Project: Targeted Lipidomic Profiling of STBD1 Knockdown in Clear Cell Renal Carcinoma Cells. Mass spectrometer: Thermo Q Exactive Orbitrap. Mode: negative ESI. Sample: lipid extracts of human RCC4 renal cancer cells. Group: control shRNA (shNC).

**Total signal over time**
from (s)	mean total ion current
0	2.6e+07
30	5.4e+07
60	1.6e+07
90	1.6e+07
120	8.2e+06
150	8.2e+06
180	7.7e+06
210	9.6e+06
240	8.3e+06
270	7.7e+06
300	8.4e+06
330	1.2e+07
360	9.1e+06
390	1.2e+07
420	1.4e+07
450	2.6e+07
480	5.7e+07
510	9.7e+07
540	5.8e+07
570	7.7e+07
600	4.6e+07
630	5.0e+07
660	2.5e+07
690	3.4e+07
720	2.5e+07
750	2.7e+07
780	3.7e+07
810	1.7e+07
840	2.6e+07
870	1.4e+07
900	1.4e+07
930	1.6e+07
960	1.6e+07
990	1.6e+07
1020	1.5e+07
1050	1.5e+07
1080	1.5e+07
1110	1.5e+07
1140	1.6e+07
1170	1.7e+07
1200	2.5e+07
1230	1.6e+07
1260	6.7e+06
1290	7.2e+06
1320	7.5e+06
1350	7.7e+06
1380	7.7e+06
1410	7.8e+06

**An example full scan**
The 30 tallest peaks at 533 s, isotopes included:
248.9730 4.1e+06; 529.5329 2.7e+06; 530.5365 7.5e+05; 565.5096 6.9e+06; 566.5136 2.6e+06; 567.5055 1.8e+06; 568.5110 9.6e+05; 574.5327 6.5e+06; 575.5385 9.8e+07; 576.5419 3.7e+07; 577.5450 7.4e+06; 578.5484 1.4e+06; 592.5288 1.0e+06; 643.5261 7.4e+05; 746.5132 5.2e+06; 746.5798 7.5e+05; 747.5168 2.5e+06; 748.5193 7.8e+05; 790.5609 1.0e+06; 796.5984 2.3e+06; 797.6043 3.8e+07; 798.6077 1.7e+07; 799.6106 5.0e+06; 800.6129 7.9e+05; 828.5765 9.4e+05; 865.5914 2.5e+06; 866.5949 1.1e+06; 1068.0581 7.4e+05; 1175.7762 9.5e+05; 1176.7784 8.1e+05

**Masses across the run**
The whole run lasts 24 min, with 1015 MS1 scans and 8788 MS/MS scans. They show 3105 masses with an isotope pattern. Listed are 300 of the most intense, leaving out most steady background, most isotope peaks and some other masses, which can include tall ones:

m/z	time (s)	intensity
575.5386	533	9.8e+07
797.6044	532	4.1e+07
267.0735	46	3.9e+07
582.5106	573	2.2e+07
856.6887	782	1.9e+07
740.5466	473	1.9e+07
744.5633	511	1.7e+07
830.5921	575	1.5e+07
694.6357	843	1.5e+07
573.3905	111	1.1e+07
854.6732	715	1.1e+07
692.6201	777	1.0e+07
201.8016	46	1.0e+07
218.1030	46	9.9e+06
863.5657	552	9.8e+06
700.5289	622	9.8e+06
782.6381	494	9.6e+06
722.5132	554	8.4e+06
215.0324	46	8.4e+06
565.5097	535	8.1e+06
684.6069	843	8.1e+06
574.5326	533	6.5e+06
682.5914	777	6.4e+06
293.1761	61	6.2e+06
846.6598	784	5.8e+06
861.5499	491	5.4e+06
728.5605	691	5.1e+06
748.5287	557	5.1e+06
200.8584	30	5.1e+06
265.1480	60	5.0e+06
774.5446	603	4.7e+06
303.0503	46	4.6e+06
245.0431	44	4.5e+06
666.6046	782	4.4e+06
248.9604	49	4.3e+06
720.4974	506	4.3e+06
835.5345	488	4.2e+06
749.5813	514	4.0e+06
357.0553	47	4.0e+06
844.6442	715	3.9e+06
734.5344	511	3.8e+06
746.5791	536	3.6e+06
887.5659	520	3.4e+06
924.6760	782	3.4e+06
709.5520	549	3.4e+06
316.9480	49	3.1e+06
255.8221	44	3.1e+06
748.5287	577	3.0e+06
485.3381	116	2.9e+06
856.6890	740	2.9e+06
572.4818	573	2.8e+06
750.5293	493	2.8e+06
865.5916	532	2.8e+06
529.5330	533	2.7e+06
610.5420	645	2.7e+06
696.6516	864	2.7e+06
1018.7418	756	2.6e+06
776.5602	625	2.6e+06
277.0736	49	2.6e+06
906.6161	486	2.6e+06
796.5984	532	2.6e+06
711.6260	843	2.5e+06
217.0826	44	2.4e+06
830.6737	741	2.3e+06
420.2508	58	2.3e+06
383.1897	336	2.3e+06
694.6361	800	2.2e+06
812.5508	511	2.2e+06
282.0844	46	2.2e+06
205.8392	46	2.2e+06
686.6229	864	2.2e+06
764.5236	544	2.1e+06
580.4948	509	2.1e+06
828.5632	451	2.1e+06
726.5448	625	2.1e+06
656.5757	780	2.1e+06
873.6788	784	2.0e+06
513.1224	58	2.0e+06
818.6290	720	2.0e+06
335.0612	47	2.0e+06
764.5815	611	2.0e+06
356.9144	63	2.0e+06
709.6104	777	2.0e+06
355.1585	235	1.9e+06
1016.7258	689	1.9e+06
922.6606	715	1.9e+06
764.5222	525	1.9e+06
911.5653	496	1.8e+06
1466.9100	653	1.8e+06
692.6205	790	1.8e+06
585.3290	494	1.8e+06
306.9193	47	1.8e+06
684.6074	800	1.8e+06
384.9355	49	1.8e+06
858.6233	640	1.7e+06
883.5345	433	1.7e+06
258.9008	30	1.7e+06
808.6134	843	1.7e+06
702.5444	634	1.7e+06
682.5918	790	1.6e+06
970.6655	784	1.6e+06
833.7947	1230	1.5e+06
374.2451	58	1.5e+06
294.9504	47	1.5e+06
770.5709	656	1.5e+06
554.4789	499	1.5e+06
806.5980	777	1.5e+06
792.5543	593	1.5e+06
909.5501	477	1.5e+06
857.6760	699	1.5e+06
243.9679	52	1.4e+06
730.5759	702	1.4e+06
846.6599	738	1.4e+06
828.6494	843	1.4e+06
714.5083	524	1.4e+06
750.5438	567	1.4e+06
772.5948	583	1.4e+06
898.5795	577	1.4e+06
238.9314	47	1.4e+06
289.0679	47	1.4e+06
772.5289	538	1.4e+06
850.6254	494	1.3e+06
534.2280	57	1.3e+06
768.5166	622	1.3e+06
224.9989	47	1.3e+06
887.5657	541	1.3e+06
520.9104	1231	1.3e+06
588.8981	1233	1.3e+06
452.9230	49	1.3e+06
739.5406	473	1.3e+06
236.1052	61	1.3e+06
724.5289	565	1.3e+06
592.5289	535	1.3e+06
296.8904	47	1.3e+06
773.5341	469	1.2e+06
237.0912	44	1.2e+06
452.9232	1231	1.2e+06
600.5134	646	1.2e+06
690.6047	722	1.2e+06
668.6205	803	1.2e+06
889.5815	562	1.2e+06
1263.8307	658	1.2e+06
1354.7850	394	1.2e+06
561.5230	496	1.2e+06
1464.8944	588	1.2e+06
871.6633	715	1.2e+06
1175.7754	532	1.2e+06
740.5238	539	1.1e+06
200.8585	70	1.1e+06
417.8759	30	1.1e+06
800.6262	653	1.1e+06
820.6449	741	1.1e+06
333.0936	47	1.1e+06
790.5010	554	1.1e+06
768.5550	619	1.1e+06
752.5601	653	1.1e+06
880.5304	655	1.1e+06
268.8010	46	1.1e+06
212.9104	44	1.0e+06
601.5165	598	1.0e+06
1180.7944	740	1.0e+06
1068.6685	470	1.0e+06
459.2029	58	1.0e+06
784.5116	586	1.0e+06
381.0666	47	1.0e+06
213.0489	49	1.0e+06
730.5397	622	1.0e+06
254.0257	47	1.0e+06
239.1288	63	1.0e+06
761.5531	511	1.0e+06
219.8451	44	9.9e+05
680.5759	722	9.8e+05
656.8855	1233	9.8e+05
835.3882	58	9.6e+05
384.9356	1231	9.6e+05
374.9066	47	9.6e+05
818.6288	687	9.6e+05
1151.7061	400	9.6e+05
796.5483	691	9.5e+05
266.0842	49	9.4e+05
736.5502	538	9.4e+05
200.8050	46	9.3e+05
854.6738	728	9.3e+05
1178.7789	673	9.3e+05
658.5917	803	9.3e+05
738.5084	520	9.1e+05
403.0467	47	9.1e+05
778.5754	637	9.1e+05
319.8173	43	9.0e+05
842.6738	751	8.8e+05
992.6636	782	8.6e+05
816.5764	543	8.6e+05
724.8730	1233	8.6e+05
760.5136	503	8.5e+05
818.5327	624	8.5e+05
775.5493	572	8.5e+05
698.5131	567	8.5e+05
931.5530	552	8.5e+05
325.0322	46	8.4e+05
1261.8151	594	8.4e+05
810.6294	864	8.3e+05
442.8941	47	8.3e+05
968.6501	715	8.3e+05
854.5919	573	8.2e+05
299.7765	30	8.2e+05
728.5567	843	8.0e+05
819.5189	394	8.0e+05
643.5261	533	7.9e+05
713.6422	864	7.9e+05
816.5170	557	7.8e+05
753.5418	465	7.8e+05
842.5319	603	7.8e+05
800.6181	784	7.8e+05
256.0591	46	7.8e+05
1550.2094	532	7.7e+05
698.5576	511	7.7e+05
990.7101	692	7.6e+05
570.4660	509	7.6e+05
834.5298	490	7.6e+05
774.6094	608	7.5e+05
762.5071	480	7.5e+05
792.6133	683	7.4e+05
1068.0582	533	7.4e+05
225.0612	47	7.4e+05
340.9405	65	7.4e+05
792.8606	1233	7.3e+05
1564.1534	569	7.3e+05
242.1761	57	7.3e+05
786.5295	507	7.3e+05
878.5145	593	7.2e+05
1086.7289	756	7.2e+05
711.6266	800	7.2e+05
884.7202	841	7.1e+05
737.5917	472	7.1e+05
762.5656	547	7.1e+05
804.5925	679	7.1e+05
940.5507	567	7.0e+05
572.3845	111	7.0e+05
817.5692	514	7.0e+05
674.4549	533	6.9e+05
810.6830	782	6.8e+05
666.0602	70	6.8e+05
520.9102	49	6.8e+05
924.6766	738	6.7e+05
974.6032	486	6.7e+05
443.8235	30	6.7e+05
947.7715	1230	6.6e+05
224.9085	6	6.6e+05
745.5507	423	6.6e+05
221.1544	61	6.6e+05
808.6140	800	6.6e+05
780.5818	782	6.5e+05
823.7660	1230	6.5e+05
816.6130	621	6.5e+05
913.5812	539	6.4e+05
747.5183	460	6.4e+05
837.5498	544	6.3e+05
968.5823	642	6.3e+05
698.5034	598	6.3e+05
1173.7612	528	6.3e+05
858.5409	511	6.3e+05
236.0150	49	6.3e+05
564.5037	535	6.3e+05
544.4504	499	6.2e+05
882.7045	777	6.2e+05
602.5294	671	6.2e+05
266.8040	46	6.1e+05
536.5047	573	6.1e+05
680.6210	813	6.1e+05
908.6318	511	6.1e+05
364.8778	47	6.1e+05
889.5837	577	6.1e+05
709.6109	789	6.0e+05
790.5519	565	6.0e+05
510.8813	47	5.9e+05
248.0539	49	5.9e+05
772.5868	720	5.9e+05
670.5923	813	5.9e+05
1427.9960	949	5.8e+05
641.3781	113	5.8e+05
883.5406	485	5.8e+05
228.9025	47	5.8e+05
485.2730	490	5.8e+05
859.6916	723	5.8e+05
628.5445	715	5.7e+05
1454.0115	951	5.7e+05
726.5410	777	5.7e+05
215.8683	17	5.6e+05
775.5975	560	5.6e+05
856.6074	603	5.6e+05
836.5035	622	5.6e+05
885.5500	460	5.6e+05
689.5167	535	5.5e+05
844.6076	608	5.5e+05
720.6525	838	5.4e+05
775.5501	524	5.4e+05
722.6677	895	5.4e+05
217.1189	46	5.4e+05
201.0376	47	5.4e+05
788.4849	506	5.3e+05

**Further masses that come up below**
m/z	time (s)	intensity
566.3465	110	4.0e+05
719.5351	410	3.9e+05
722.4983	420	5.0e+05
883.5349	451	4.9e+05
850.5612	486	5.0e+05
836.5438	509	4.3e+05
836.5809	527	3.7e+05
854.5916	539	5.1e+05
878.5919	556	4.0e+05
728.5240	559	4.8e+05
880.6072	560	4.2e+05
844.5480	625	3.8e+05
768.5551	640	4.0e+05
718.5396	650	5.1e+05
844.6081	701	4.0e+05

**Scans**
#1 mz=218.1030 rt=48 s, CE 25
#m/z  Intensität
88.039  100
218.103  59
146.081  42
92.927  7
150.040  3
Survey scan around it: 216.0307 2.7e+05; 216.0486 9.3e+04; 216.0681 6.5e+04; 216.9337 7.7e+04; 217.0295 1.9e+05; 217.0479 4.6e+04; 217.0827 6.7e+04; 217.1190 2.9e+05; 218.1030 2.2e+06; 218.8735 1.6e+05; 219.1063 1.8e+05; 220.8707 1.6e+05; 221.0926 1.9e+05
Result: [M-H]- of C9H17NO5, probably pantothenic acid, CC(C)(CO)C(O)C(=O)NCCC(=O)O.

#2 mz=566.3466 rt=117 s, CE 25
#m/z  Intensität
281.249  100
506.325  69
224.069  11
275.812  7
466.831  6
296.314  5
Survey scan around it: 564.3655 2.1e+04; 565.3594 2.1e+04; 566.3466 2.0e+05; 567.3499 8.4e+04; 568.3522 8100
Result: [M+HCOO]- of LPC 18:1, C26H52NO7P (rule-based lipid annotation). Double-bond position and branching are not determined.
Peaks: 506.325 C25H49NO7P- loss of C2H4O2; 281.249 C18H33O2-; 224.069 C7H15NO5P-

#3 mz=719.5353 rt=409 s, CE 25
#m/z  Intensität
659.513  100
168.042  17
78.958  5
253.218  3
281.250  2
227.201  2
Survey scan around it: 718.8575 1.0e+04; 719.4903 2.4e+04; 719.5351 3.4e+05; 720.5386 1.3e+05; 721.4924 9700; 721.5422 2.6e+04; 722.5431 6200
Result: Lipid: SM 32:1;O2 (C37H75N2O6P, [M+HCOO]-). Only the total of carbons and double bonds is known.
Peaks: 659.513 C36H72N2O6P- loss of C2H4O2; 168.042 C4H11NO4P-

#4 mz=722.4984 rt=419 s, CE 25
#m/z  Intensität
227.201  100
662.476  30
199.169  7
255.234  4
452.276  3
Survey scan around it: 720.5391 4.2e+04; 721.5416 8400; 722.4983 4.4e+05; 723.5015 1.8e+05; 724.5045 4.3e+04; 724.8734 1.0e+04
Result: Lipid: PC 14:0_14:0 (C36H72NO8P, [M+HCOO]-).
Peaks: 662.476 C35H69NO8P- loss of C2H4O2; 255.234 C16H31O2-; 227.201 C14H27O2-; 199.169 C12H23O2-

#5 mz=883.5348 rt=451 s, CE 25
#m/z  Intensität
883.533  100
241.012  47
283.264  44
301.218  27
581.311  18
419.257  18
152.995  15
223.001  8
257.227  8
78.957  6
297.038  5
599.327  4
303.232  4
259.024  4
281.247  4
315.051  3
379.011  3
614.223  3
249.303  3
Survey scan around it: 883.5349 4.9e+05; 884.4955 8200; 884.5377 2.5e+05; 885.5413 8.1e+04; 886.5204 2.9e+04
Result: Level 3: PI 18:0_20:5 | C47H81O13P | [M-H]-. Double-bond positions are not determined.
Peaks: 883.533 precursor; 419.257 C21H40O6P-; 315.051 C16H11O7-; 301.218 C20H29O2-; 297.038 C9H14O9P-; 283.264 C18H35O2-; 257.227 C19H29-; 241.012 C6H10O8P-; 223.001 C6H8O7P-; 152.995 C3H6O5P-

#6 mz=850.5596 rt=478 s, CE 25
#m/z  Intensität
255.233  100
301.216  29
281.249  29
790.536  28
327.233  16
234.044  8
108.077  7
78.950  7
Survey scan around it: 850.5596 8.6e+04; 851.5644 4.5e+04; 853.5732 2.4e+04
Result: [M+HCOO]- of PC 38:6, C46H80NO8P (rule-based lipid annotation). Sum composition; the individual chains are not resolved.
Peaks: 327.233 C22H31O2-; 281.249 C18H33O2-; 255.233 C16H31O2-

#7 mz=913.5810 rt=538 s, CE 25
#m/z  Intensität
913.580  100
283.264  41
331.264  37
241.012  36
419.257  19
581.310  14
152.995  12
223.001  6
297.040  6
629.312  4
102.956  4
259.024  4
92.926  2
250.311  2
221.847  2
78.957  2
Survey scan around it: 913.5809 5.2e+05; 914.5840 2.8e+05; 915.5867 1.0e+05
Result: PI 18:0_22:4, C49H87O13P, [M-H]-; phosphatidylinositol by its class-specific fragments.
Peaks: 913.580 precursor; 581.310 C27H50O11P-; 419.257 C21H40O6P-; 331.264 C22H35O2-; 297.040 C16H9O6-; 283.264 C18H35O2-; 259.024 C13H7O6-; 241.012 C6H10O8P-; 223.001 C6H8O7P-; 152.995 C3H6O5P-

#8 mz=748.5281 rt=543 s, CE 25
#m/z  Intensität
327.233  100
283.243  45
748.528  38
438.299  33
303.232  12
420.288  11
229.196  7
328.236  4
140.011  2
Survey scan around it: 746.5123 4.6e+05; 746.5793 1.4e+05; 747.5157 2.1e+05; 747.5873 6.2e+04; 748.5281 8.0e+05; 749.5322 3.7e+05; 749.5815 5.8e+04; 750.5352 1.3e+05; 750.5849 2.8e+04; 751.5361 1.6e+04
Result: C43H76NO7P, seen as [M-H]-: PE O-38:6. Only the total of carbons and double bonds is known. Compound class: ether phosphatidylethanolamine.
Peaks: 748.528 precursor; 438.299 C21H45NO6P-; 420.288 C21H43NO5P-; 327.233 C22H31O2-; 283.243 C21H31-; 229.196 C17H25-

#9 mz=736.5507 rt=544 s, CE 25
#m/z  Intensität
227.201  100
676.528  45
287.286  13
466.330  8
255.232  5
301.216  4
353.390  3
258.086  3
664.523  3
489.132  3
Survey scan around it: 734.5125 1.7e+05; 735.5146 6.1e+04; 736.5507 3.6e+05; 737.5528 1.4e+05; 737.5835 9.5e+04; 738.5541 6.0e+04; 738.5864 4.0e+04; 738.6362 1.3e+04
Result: Tentatively the lipid PC O-30:0 (C38H78NO7P, [M+HCOO]-). Confidence 0.70.
Peaks: 676.528 C37H75NO7P- loss of C2H4O2; 466.330 C23H49NO6P-; 255.232 C16H31O2-; 227.201 C14H27O2-

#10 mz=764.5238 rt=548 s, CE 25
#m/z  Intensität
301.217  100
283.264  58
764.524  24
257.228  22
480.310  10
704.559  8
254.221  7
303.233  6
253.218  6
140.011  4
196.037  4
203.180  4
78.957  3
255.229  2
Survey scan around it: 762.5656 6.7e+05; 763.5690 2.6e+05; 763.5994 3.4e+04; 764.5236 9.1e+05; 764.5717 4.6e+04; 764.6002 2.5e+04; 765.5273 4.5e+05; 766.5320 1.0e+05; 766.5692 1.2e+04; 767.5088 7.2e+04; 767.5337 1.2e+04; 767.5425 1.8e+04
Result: Level 3: PE 18:0_20:5 | C43H76NO8P | [M-H]-. Chain lengths come from the fragments; sn-positions and double-bond positions are open.
Peaks: 764.524 precursor; 480.310 C23H47NO7P-; 303.233 C20H31O2-; 301.217 C20H29O2-; 283.264 C18H35O2-; 257.228 C19H29-; 253.218 C16H29O2-; 140.011 C2H7NO4P-

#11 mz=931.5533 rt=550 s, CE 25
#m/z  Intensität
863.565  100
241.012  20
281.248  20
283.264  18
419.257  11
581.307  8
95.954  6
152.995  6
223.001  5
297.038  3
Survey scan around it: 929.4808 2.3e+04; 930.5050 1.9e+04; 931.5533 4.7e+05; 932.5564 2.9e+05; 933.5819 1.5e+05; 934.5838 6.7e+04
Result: [M-H+HCOONa]- of PI 36:1, C45H85O13P. This ion alone may not settle the call. Confidence 0.92.
Peaks: 581.307 C25H51NaO11P-; 283.264 C18H35O2-; 281.248 C18H33O2-

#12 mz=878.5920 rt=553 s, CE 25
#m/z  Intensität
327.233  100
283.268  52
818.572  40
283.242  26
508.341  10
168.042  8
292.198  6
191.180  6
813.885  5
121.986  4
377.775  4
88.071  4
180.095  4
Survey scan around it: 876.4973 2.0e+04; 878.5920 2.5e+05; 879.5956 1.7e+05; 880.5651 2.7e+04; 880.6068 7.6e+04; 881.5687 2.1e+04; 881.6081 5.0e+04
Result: Tentatively the lipid PC 40:6 (C48H84NO8P, [M+HCOO]-). Confidence 0.53.
Peaks: 818.572 C47H81NO8P- loss of C2H4O2; 508.341 C25H51NO7P-; 327.233 C22H31O2-; 191.180 C14H23-; 168.042 C4H11NO4P-

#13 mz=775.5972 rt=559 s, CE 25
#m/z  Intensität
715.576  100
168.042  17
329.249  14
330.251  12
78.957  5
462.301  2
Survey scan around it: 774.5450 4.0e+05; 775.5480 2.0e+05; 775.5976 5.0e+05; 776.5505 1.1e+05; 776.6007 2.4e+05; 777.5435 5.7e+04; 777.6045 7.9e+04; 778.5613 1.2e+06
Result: sphingomyelin; SM 36:1;O2; C41H83N2O6P; [M+HCOO]-. Only the total of carbons and double bonds is known.
Peaks: 715.576 C40H80N2O6P- loss of C2H4O2; 329.249 C22H33O2-; 168.042 C4H11NO4P-

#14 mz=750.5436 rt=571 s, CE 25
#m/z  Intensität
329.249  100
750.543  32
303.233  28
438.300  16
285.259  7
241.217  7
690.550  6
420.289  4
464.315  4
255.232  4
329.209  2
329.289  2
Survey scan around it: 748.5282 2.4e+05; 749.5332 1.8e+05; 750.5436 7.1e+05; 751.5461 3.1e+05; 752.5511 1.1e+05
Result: Lipid PE O-38:5 (C43H78NO7P, [M-H]-), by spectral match. Only the total of carbons and double bonds is known. Belongs to ether phosphatidylethanolamine.
Peaks: 750.543 precursor; 464.315 C23H47NO6P-; 329.249 C22H33O2-; 303.233 C20H31O2-

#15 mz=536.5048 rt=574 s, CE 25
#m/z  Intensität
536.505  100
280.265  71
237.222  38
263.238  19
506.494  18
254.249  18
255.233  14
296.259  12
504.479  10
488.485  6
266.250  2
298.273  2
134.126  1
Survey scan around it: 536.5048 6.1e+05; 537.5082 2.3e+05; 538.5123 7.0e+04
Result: Cer 34:1;O2, C34H67NO3, [M-H]- (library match). (ceramide).
Peaks: 536.505 precursor; 506.494 C33H64NO2- loss of CH2O; 504.479 C33H62NO2- loss of CH4O; 296.259 C18H34NO2-; 280.265 C18H34NO-; 263.238 C18H31O-; 255.233 C16H31O2-; 254.249 C16H32NO-; 237.222 C16H29O-

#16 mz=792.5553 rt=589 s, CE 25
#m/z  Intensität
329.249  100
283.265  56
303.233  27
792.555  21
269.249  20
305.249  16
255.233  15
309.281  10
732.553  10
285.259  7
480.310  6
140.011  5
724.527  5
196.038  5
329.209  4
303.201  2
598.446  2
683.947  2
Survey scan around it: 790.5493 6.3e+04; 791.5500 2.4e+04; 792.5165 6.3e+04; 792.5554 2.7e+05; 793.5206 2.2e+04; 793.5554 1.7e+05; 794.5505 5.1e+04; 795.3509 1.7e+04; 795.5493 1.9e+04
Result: PE 18:0_22:5, C45H80NO8P, [M-H]-; phosphatidylethanolamine by its class-specific fragments. Chain lengths come from the fragments; sn-positions and double-bond positions are open.
Peaks: 792.555 precursor; 724.527 C41H75NO7P- loss of C4H4O; 480.310 C23H47NO7P-; 329.249 C22H33O2-; 309.281 C20H37O2-; 305.249 C20H33O2-; 303.233 C20H31O2-; 285.259 C21H33-; 283.265 C18H35O2-; 269.249 C17H33O2-; 255.233 C16H31O2-; 196.038 C5H11NO5P-

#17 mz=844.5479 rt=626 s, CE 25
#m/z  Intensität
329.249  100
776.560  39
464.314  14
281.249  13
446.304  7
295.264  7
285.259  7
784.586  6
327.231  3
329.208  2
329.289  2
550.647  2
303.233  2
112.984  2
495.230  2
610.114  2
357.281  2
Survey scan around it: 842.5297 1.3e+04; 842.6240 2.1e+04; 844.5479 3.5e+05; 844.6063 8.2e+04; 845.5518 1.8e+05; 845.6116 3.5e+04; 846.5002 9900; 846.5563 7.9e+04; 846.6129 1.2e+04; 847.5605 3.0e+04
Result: Likely the lipid PE O-40:6 (C45H80NO7P, [M-H+HCOONa]-). This ion alone may not settle the call. Confidence 0.89.
Peaks: 776.560 C45H79NO7P- loss of CHNaO2; 329.249 C22H33O2-; 295.264 C19H35O2-; 285.259 C21H33-; 281.249 C18H33O2-

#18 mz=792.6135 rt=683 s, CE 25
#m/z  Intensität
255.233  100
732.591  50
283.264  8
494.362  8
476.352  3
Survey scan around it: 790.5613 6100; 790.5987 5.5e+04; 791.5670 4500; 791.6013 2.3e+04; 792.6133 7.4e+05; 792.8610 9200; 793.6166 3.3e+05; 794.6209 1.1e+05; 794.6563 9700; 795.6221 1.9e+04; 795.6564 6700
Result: Tentatively the lipid PC O-34:0 (C42H86NO7P, [M+HCOO]-). Confidence 0.68.
Peaks: 732.591 C41H83NO7P- loss of C2H4O2; 494.362 C25H53NO6P-; 283.264 C18H35O2-; 255.233 C16H31O2-

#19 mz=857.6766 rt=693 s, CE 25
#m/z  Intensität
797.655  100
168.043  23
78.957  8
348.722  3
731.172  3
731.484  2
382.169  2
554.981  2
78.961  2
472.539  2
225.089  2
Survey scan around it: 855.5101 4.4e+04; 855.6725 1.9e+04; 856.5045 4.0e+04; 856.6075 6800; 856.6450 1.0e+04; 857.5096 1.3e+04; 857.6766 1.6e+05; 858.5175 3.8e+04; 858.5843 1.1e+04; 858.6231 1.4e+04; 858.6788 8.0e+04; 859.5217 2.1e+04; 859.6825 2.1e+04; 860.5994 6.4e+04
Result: Fragments are those of a sphingomyelin. Mass fits SM 42:2;O2, C47H93N2O6P, as [M+HCOO]-. Sum composition; the individual chains are not resolved.
Peaks: 797.655 C46H90N2O6P- loss of C2H4O2; 168.043 C4H11NO4P-

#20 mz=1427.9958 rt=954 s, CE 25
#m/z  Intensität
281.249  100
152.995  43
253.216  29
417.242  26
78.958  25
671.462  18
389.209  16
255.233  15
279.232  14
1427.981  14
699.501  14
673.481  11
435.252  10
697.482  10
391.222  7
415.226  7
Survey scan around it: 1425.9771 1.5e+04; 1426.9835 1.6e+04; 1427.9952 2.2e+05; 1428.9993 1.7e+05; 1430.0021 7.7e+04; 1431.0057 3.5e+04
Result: Tentatively the lipid CL 70:4 (C79H146O17P2, [M-H]-). This scan alone may not settle the call. Confidence 0.68.
Peaks: 1427.981 precursor; 435.252 C21H40O7P-; 417.242 C21H38O6P-; 415.226 C21H36O6P-; 389.209 C19H34O6P-; 281.249 C18H33O2-; 255.233 C16H31O2-; 152.995 C3H6O5P-

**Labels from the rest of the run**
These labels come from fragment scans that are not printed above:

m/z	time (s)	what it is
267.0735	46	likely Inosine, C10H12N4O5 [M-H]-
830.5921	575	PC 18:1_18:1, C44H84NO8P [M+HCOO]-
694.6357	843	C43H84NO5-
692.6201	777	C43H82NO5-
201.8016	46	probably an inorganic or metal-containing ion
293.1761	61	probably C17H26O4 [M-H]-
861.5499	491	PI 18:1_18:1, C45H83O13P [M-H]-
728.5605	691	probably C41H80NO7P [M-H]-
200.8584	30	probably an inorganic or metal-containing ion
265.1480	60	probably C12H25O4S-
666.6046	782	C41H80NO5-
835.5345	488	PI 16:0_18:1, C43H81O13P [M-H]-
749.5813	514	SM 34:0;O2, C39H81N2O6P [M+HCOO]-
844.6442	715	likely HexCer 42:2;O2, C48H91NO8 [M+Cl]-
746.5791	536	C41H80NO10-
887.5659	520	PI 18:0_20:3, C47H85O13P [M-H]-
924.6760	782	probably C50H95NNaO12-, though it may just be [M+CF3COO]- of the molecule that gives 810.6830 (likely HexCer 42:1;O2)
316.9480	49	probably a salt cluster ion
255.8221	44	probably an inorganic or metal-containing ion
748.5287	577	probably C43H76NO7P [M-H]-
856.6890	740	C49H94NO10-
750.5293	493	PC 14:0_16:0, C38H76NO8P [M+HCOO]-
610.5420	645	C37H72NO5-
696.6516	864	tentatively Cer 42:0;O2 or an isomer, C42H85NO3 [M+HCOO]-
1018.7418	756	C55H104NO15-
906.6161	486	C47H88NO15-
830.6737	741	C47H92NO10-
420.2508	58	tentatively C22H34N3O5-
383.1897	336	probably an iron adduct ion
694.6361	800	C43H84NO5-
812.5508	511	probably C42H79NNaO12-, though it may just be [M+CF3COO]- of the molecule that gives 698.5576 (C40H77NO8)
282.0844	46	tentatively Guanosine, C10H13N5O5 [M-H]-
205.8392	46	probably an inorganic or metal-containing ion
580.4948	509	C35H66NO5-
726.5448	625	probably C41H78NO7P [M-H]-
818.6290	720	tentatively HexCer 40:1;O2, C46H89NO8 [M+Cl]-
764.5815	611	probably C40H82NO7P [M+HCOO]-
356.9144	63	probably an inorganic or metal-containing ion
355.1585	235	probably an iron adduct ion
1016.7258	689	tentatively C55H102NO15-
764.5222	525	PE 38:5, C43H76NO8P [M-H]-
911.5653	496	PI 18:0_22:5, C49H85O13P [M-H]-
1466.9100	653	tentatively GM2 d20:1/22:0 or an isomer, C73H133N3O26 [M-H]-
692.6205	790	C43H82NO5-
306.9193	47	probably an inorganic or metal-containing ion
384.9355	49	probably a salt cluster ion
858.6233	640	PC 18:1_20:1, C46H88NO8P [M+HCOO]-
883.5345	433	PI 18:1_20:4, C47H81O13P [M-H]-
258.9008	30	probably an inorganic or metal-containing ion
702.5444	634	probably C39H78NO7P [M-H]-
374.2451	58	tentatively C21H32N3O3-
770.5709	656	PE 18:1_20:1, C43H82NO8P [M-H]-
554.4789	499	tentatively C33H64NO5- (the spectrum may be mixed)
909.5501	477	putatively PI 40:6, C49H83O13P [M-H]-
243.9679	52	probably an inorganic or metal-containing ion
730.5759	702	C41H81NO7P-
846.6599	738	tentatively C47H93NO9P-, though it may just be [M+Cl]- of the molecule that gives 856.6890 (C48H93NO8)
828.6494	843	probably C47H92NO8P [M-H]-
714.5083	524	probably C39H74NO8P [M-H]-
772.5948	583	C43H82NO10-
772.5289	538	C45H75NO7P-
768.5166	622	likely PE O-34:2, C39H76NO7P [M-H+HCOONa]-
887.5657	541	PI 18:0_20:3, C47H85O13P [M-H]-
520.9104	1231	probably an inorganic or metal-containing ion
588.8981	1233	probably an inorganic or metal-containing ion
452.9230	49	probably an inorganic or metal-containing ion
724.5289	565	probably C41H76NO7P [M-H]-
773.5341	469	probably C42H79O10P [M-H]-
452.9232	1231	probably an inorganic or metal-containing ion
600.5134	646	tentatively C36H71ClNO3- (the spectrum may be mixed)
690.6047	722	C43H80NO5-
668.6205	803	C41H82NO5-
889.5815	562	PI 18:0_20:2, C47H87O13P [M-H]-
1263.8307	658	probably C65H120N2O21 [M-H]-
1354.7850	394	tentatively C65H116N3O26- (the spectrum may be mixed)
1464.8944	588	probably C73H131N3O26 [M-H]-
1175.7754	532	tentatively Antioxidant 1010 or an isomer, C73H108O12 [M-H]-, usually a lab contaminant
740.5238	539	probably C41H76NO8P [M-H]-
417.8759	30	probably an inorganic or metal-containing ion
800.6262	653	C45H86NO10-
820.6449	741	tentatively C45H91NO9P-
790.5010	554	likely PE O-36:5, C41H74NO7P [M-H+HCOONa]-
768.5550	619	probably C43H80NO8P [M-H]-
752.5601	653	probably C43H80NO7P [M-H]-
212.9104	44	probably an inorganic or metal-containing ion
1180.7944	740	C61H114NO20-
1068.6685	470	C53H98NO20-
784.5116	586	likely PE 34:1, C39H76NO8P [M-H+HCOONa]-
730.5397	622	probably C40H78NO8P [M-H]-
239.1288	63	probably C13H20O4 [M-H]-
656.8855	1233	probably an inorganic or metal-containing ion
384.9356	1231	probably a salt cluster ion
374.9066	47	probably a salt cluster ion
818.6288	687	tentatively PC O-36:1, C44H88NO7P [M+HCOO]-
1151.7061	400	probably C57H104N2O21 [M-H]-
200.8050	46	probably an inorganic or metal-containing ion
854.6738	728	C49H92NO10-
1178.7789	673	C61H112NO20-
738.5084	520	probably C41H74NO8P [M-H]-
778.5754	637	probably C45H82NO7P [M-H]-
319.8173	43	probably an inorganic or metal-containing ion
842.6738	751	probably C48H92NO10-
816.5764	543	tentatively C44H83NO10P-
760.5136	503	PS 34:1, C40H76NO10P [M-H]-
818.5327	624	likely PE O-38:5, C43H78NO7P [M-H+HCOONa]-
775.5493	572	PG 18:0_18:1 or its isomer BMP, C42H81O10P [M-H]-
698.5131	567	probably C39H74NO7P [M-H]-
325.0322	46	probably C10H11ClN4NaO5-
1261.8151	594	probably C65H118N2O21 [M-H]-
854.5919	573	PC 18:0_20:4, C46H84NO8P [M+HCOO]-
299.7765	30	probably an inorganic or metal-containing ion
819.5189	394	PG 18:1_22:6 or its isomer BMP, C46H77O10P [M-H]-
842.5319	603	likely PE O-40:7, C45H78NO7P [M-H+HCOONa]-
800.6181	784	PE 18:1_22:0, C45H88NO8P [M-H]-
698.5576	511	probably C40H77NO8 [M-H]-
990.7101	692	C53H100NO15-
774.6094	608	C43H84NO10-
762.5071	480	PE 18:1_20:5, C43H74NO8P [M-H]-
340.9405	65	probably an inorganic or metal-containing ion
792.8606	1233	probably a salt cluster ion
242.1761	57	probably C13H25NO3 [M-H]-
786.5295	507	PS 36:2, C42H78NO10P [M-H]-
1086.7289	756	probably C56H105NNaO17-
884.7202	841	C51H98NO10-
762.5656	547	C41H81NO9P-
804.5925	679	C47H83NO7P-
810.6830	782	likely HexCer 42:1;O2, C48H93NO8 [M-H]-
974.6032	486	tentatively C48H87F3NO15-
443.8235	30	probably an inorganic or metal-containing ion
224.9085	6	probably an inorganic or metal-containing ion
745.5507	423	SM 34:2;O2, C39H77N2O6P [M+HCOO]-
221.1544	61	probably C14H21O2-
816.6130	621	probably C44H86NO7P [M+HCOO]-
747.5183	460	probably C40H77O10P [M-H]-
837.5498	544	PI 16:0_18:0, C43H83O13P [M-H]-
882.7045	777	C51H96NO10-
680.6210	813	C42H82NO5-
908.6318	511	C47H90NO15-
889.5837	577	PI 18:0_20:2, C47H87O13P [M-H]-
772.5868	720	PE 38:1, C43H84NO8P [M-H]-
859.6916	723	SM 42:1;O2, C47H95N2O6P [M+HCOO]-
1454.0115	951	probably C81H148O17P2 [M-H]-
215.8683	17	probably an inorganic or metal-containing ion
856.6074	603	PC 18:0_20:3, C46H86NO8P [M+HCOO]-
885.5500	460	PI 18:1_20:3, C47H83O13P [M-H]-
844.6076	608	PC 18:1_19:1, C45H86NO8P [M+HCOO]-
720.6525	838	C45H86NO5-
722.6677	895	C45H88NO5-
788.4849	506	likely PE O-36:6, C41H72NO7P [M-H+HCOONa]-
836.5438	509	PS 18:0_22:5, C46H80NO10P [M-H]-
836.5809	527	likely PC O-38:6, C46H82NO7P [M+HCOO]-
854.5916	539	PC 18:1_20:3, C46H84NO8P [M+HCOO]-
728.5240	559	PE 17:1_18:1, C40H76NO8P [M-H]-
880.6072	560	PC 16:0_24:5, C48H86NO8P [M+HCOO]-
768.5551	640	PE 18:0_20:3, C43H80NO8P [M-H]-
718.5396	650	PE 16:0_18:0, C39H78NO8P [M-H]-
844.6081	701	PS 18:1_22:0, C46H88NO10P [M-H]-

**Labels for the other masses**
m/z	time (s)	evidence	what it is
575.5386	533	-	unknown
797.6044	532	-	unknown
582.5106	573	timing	probably [M+HCOO]- of the molecule that gives 536.5047 (putatively Cer 34:1;O2)
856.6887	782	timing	probably [M+HCOO]- of the molecule that gives 810.6830 (likely HexCer 42:1;O2)
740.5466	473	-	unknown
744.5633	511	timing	probably [M+HCOO]- of the molecule that gives 698.5576 (C40H77NO8)
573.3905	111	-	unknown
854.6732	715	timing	probably [M+HCOO]- of the molecule that gives 844.6442 (likely HexCer 42:2;O2)
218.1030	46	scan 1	likely pantothenic acid, C9H17NO5 [M-H]-
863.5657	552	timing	probably [M-H]- of the molecule that gives 931.5530 (likely PI 36:1)
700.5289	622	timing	probably [M-H]- of the molecule that gives 768.5166 (likely PE O-34:2)
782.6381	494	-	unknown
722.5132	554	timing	probably [M-H]- of the molecule that gives 790.5010 (likely PE O-36:5)
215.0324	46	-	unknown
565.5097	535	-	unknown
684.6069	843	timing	probably [M+Cl]- of the molecule that gives 694.6357 (C42H83NO3)
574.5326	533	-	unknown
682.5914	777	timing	probably [M+Cl]- of the molecule that gives 692.6201 (C42H81NO3)
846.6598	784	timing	probably [M+Cl]- of the molecule that gives 810.6830 (likely HexCer 42:1;O2)
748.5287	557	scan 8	putatively PE O-38:6, C43H76NO7P [M-H]-
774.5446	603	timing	probably [M-H]- of the molecule that gives 842.5319 (likely PE O-40:7)
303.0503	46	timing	probably [M+Cl]- of the molecule that gives 267.0735 (likely Inosine)
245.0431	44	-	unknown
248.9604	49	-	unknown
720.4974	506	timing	probably [M-H]- of the molecule that gives 788.4849 (likely PE O-36:6)
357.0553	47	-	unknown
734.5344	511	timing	probably [M+Cl]- of the molecule that gives 698.5576 (C40H77NO8)
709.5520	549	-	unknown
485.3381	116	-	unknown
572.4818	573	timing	probably [M+Cl]- of the molecule that gives 536.5047 (putatively Cer 34:1;O2)
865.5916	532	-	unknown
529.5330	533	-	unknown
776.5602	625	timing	probably [M-H]- of the molecule that gives 844.5480 (likely PE O-40:6)
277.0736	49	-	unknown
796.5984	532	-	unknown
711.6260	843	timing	probably [M+NO3]- of the molecule that gives 694.6357 (C42H83NO3)
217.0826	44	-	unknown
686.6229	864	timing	probably [M+Cl]- of the molecule that gives 696.6516 (tentatively Cer 42:0;O2 or an isomer)
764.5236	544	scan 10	PE 18:0_20:5, C43H76NO8P [M-H]-
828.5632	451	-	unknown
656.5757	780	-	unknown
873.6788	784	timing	probably [M+NO3]- of the molecule that gives 810.6830 (likely HexCer 42:1;O2)
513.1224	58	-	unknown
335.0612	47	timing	probably [M-H+HCOONa]- of the molecule that gives 267.0735 (likely Inosine)
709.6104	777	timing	probably [M+NO3]- of the molecule that gives 692.6201 (C42H81NO3)
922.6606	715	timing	probably [M+CF3COO]- of the molecule that gives 844.6442 (likely HexCer 42:2;O2)
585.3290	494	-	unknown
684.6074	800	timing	probably [M+Cl]- of the molecule that gives 694.6361 (C42H83NO3)
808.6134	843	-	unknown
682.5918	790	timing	probably [M+Cl]- of the molecule that gives 692.6205 (C42H81NO3)
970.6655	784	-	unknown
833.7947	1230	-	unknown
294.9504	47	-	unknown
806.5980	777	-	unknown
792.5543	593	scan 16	PE 18:0_22:5, C45H80NO8P [M-H]-
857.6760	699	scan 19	SM 42:2;O2, C47H93N2O6P [M+HCOO]-
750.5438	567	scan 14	putatively PE O-38:5, C43H78NO7P [M-H]-
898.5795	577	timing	probably [M+HCOO+HCOONa]- of the molecule that gives 830.5921 (PC 18:1_18:1)
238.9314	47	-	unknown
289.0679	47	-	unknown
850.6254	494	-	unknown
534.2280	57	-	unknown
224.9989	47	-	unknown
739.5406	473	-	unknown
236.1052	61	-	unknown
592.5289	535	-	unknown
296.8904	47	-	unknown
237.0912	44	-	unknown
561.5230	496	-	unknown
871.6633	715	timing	probably [M+NO3]- of the molecule that gives 844.6442 (likely HexCer 42:2;O2)
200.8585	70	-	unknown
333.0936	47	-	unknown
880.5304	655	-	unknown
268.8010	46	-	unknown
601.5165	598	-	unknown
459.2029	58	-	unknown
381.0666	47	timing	probably [M+CF3COO]- of the molecule that gives 267.0735 (likely Inosine)
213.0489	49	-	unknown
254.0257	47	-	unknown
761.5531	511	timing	probably [M+NO3]- of the molecule that gives 698.5576 (C40H77NO8)
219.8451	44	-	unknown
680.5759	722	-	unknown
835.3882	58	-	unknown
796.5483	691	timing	probably [M-H+HCOONa]- of the molecule that gives 728.5605 (C41H80NO7P)
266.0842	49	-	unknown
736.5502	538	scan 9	tentatively PC O-30:0, C38H78NO7P [M+HCOO]-
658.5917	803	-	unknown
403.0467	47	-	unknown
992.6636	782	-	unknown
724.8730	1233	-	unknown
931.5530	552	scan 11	likely PI 36:1, C45H85O13P [M-H+HCOONa]-
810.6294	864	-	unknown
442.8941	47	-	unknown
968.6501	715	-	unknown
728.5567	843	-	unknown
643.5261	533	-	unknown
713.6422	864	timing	probably [M+NO3]- of the molecule that gives 696.6516 (tentatively Cer 42:0;O2 or an isomer)
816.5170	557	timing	probably [M-H+HCOONa]- of the molecule that gives 748.5287 (putatively PE O-38:6)
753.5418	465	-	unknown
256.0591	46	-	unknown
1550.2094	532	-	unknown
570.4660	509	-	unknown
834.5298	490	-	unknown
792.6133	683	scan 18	tentatively PC O-34:0, C42H86NO7P [M+HCOO]-
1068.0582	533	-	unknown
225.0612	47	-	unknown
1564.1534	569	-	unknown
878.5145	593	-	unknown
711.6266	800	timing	probably [M+NO3]- of the molecule that gives 694.6361 (C42H83NO3)
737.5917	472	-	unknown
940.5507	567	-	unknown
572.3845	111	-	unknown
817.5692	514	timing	probably [M+HCOO+HCOONa]- of the molecule that gives 749.5813 (SM 34:0;O2)
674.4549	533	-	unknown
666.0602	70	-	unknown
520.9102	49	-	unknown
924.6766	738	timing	probably [M+HCOO+HCOONa]- of the molecule that gives 856.6890 (C48H93NO8)
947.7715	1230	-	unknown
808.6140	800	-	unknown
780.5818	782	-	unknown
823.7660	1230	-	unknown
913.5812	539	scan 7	PI 18:0_22:4, C49H87O13P [M-H]-
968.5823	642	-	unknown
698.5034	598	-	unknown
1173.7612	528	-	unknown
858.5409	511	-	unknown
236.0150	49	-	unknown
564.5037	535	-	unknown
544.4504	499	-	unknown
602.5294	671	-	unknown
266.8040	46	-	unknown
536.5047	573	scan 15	putatively Cer 34:1;O2, C34H67NO3 [M-H]-
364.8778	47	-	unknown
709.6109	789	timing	probably [M+NO3]- of the molecule that gives 692.6205 (C42H81NO3)
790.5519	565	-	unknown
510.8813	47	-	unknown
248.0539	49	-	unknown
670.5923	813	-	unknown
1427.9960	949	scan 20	tentatively CL 70:4, C79H146O17P2 [M-H]-
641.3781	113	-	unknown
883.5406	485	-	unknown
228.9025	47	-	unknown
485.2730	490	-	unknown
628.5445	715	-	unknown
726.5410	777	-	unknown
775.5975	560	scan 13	SM 36:1;O2, C41H83N2O6P [M+HCOO]-
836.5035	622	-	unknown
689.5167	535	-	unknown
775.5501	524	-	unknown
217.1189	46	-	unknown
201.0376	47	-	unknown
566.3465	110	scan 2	LPC 18:1, C26H52NO7P [M+HCOO]-
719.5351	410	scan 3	SM 32:1;O2, C37H75N2O6P [M+HCOO]-
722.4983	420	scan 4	PC 14:0_14:0, C36H72NO8P [M+HCOO]-
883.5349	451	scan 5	PI 18:0_20:5, C47H81O13P [M-H]-
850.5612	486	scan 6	PC 38:6, C46H80NO8P [M+HCOO]-
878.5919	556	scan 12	tentatively PC 40:6, C48H84NO8P [M+HCOO]-
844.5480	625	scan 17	likely PE O-40:6, C45H80NO7P [M-H+HCOONa]-

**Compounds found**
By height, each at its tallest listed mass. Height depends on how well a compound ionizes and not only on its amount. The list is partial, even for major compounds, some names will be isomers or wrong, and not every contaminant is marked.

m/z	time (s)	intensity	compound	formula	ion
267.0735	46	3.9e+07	likely Inosine	C10H12N4O5	[M-H]-
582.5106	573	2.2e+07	putatively Cer 34:1;O2	C34H67NO3	probably [M+HCOO]-
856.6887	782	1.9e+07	likely HexCer 42:1;O2	C48H93NO8	probably [M+HCOO]-
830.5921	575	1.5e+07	PC 18:1_18:1	C44H84NO8P	[M+HCOO]-
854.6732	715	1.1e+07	likely HexCer 42:2;O2	C48H91NO8	probably [M+HCOO]-
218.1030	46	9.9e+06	likely pantothenic acid	C9H17NO5	[M-H]-
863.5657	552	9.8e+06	likely PI 36:1	C45H85O13P	probably [M-H]-
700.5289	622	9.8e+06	likely PE O-34:2	C39H76NO7P	probably [M-H]-
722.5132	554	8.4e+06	likely PE O-36:5	C41H74NO7P	probably [M-H]-
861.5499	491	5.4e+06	PI 18:1_18:1	C45H83O13P	[M-H]-
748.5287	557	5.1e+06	putatively PE O-38:6	C43H76NO7P	[M-H]-
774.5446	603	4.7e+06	likely PE O-40:7	C45H78NO7P	probably [M-H]-
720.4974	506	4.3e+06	likely PE O-36:6	C41H72NO7P	probably [M-H]-
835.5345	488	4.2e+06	PI 16:0_18:1	C43H81O13P	[M-H]-
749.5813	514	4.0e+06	SM 34:0;O2	C39H81N2O6P	[M+HCOO]-
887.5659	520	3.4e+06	PI 18:0_20:3	C47H85O13P	[M-H]-
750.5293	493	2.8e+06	PC 14:0_16:0	C38H76NO8P	[M+HCOO]-
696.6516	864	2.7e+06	tentatively Cer 42:0;O2 or an isomer	C42H85NO3	[M+HCOO]-
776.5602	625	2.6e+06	likely PE O-40:6	C45H80NO7P	probably [M-H]-
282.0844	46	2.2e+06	tentatively Guanosine	C10H13N5O5	[M-H]-
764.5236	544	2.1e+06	PE 18:0_20:5	C43H76NO8P	[M-H]-
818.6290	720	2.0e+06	tentatively HexCer 40:1;O2	C46H89NO8	[M+Cl]-
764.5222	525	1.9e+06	PE 38:5	C43H76NO8P	[M-H]-
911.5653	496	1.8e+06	PI 18:0_22:5	C49H85O13P	[M-H]-
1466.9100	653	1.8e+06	tentatively GM2 d20:1/22:0 or an isomer	C73H133N3O26	[M-H]-
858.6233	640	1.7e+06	PC 18:1_20:1	C46H88NO8P	[M+HCOO]-
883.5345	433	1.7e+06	PI 18:1_20:4	C47H81O13P	[M-H]-
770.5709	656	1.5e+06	PE 18:1_20:1	C43H82NO8P	[M-H]-
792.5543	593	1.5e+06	PE 18:0_22:5	C45H80NO8P	[M-H]-
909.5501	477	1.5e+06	putatively PI 40:6	C49H83O13P	[M-H]-
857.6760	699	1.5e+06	SM 42:2;O2	C47H93N2O6P	[M+HCOO]-
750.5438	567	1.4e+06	putatively PE O-38:5	C43H78NO7P	[M-H]-
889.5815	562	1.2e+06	PI 18:0_20:2	C47H87O13P	[M-H]-
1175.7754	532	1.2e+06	tentatively Antioxidant 1010 or an isomer, usually a lab contaminant	C73H108O12	[M-H]-
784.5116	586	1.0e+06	likely PE 34:1	C39H76NO8P	[M-H+HCOONa]-
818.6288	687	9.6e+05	tentatively PC O-36:1	C44H88NO7P	[M+HCOO]-
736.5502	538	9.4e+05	tentatively PC O-30:0	C38H78NO7P	[M+HCOO]-
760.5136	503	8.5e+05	PS 34:1	C40H76NO10P	[M-H]-
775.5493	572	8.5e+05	PG 18:0_18:1 or its isomer BMP	C42H81O10P	[M-H]-
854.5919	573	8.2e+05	PC 18:0_20:4	C46H84NO8P	[M+HCOO]-
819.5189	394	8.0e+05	PG 18:1_22:6 or its isomer BMP	C46H77O10P	[M-H]-
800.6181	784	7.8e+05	PE 18:1_22:0	C45H88NO8P	[M-H]-
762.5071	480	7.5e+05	PE 18:1_20:5	C43H74NO8P	[M-H]-
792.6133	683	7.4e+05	tentatively PC O-34:0	C42H86NO7P	[M+HCOO]-
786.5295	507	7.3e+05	PS 36:2	C42H78NO10P	[M-H]-
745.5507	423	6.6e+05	SM 34:2;O2	C39H77N2O6P	[M+HCOO]-
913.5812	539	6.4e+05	PI 18:0_22:4	C49H87O13P	[M-H]-
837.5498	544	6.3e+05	PI 16:0_18:0	C43H83O13P	[M-H]-
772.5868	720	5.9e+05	PE 38:1	C43H84NO8P	[M-H]-
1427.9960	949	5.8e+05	tentatively CL 70:4	C79H146O17P2	[M-H]-
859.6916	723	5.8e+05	SM 42:1;O2	C47H95N2O6P	[M+HCOO]-
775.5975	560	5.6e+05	SM 36:1;O2	C41H83N2O6P	[M+HCOO]-
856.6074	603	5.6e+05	PC 18:0_20:3	C46H86NO8P	[M+HCOO]-
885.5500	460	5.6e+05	PI 18:1_20:3	C47H83O13P	[M-H]-
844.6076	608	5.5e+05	PC 18:1_19:1	C45H86NO8P	[M+HCOO]-
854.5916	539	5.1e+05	PC 18:1_20:3	C46H84NO8P	[M+HCOO]-
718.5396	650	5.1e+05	PE 16:0_18:0	C39H78NO8P	[M-H]-
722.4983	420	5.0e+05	PC 14:0_14:0	C36H72NO8P	[M+HCOO]-
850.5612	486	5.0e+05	PC 38:6	C46H80NO8P	[M+HCOO]-
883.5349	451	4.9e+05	PI 18:0_20:5	C47H81O13P	[M-H]-
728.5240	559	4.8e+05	PE 17:1_18:1	C40H76NO8P	[M-H]-
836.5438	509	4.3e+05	PS 18:0_22:5	C46H80NO10P	[M-H]-
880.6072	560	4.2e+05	PC 16:0_24:5	C48H86NO8P	[M+HCOO]-
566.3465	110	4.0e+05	LPC 18:1	C26H52NO7P	[M+HCOO]-
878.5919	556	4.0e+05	tentatively PC 40:6	C48H84NO8P	[M+HCOO]-
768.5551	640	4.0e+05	PE 18:0_20:3	C43H80NO8P	[M-H]-
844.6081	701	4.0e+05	PS 18:1_22:0	C46H88NO10P	[M-H]-
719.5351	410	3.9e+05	SM 32:1;O2	C37H75N2O6P	[M+HCOO]-
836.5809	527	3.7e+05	likely PC O-38:6	C46H82NO7P	[M+HCOO]-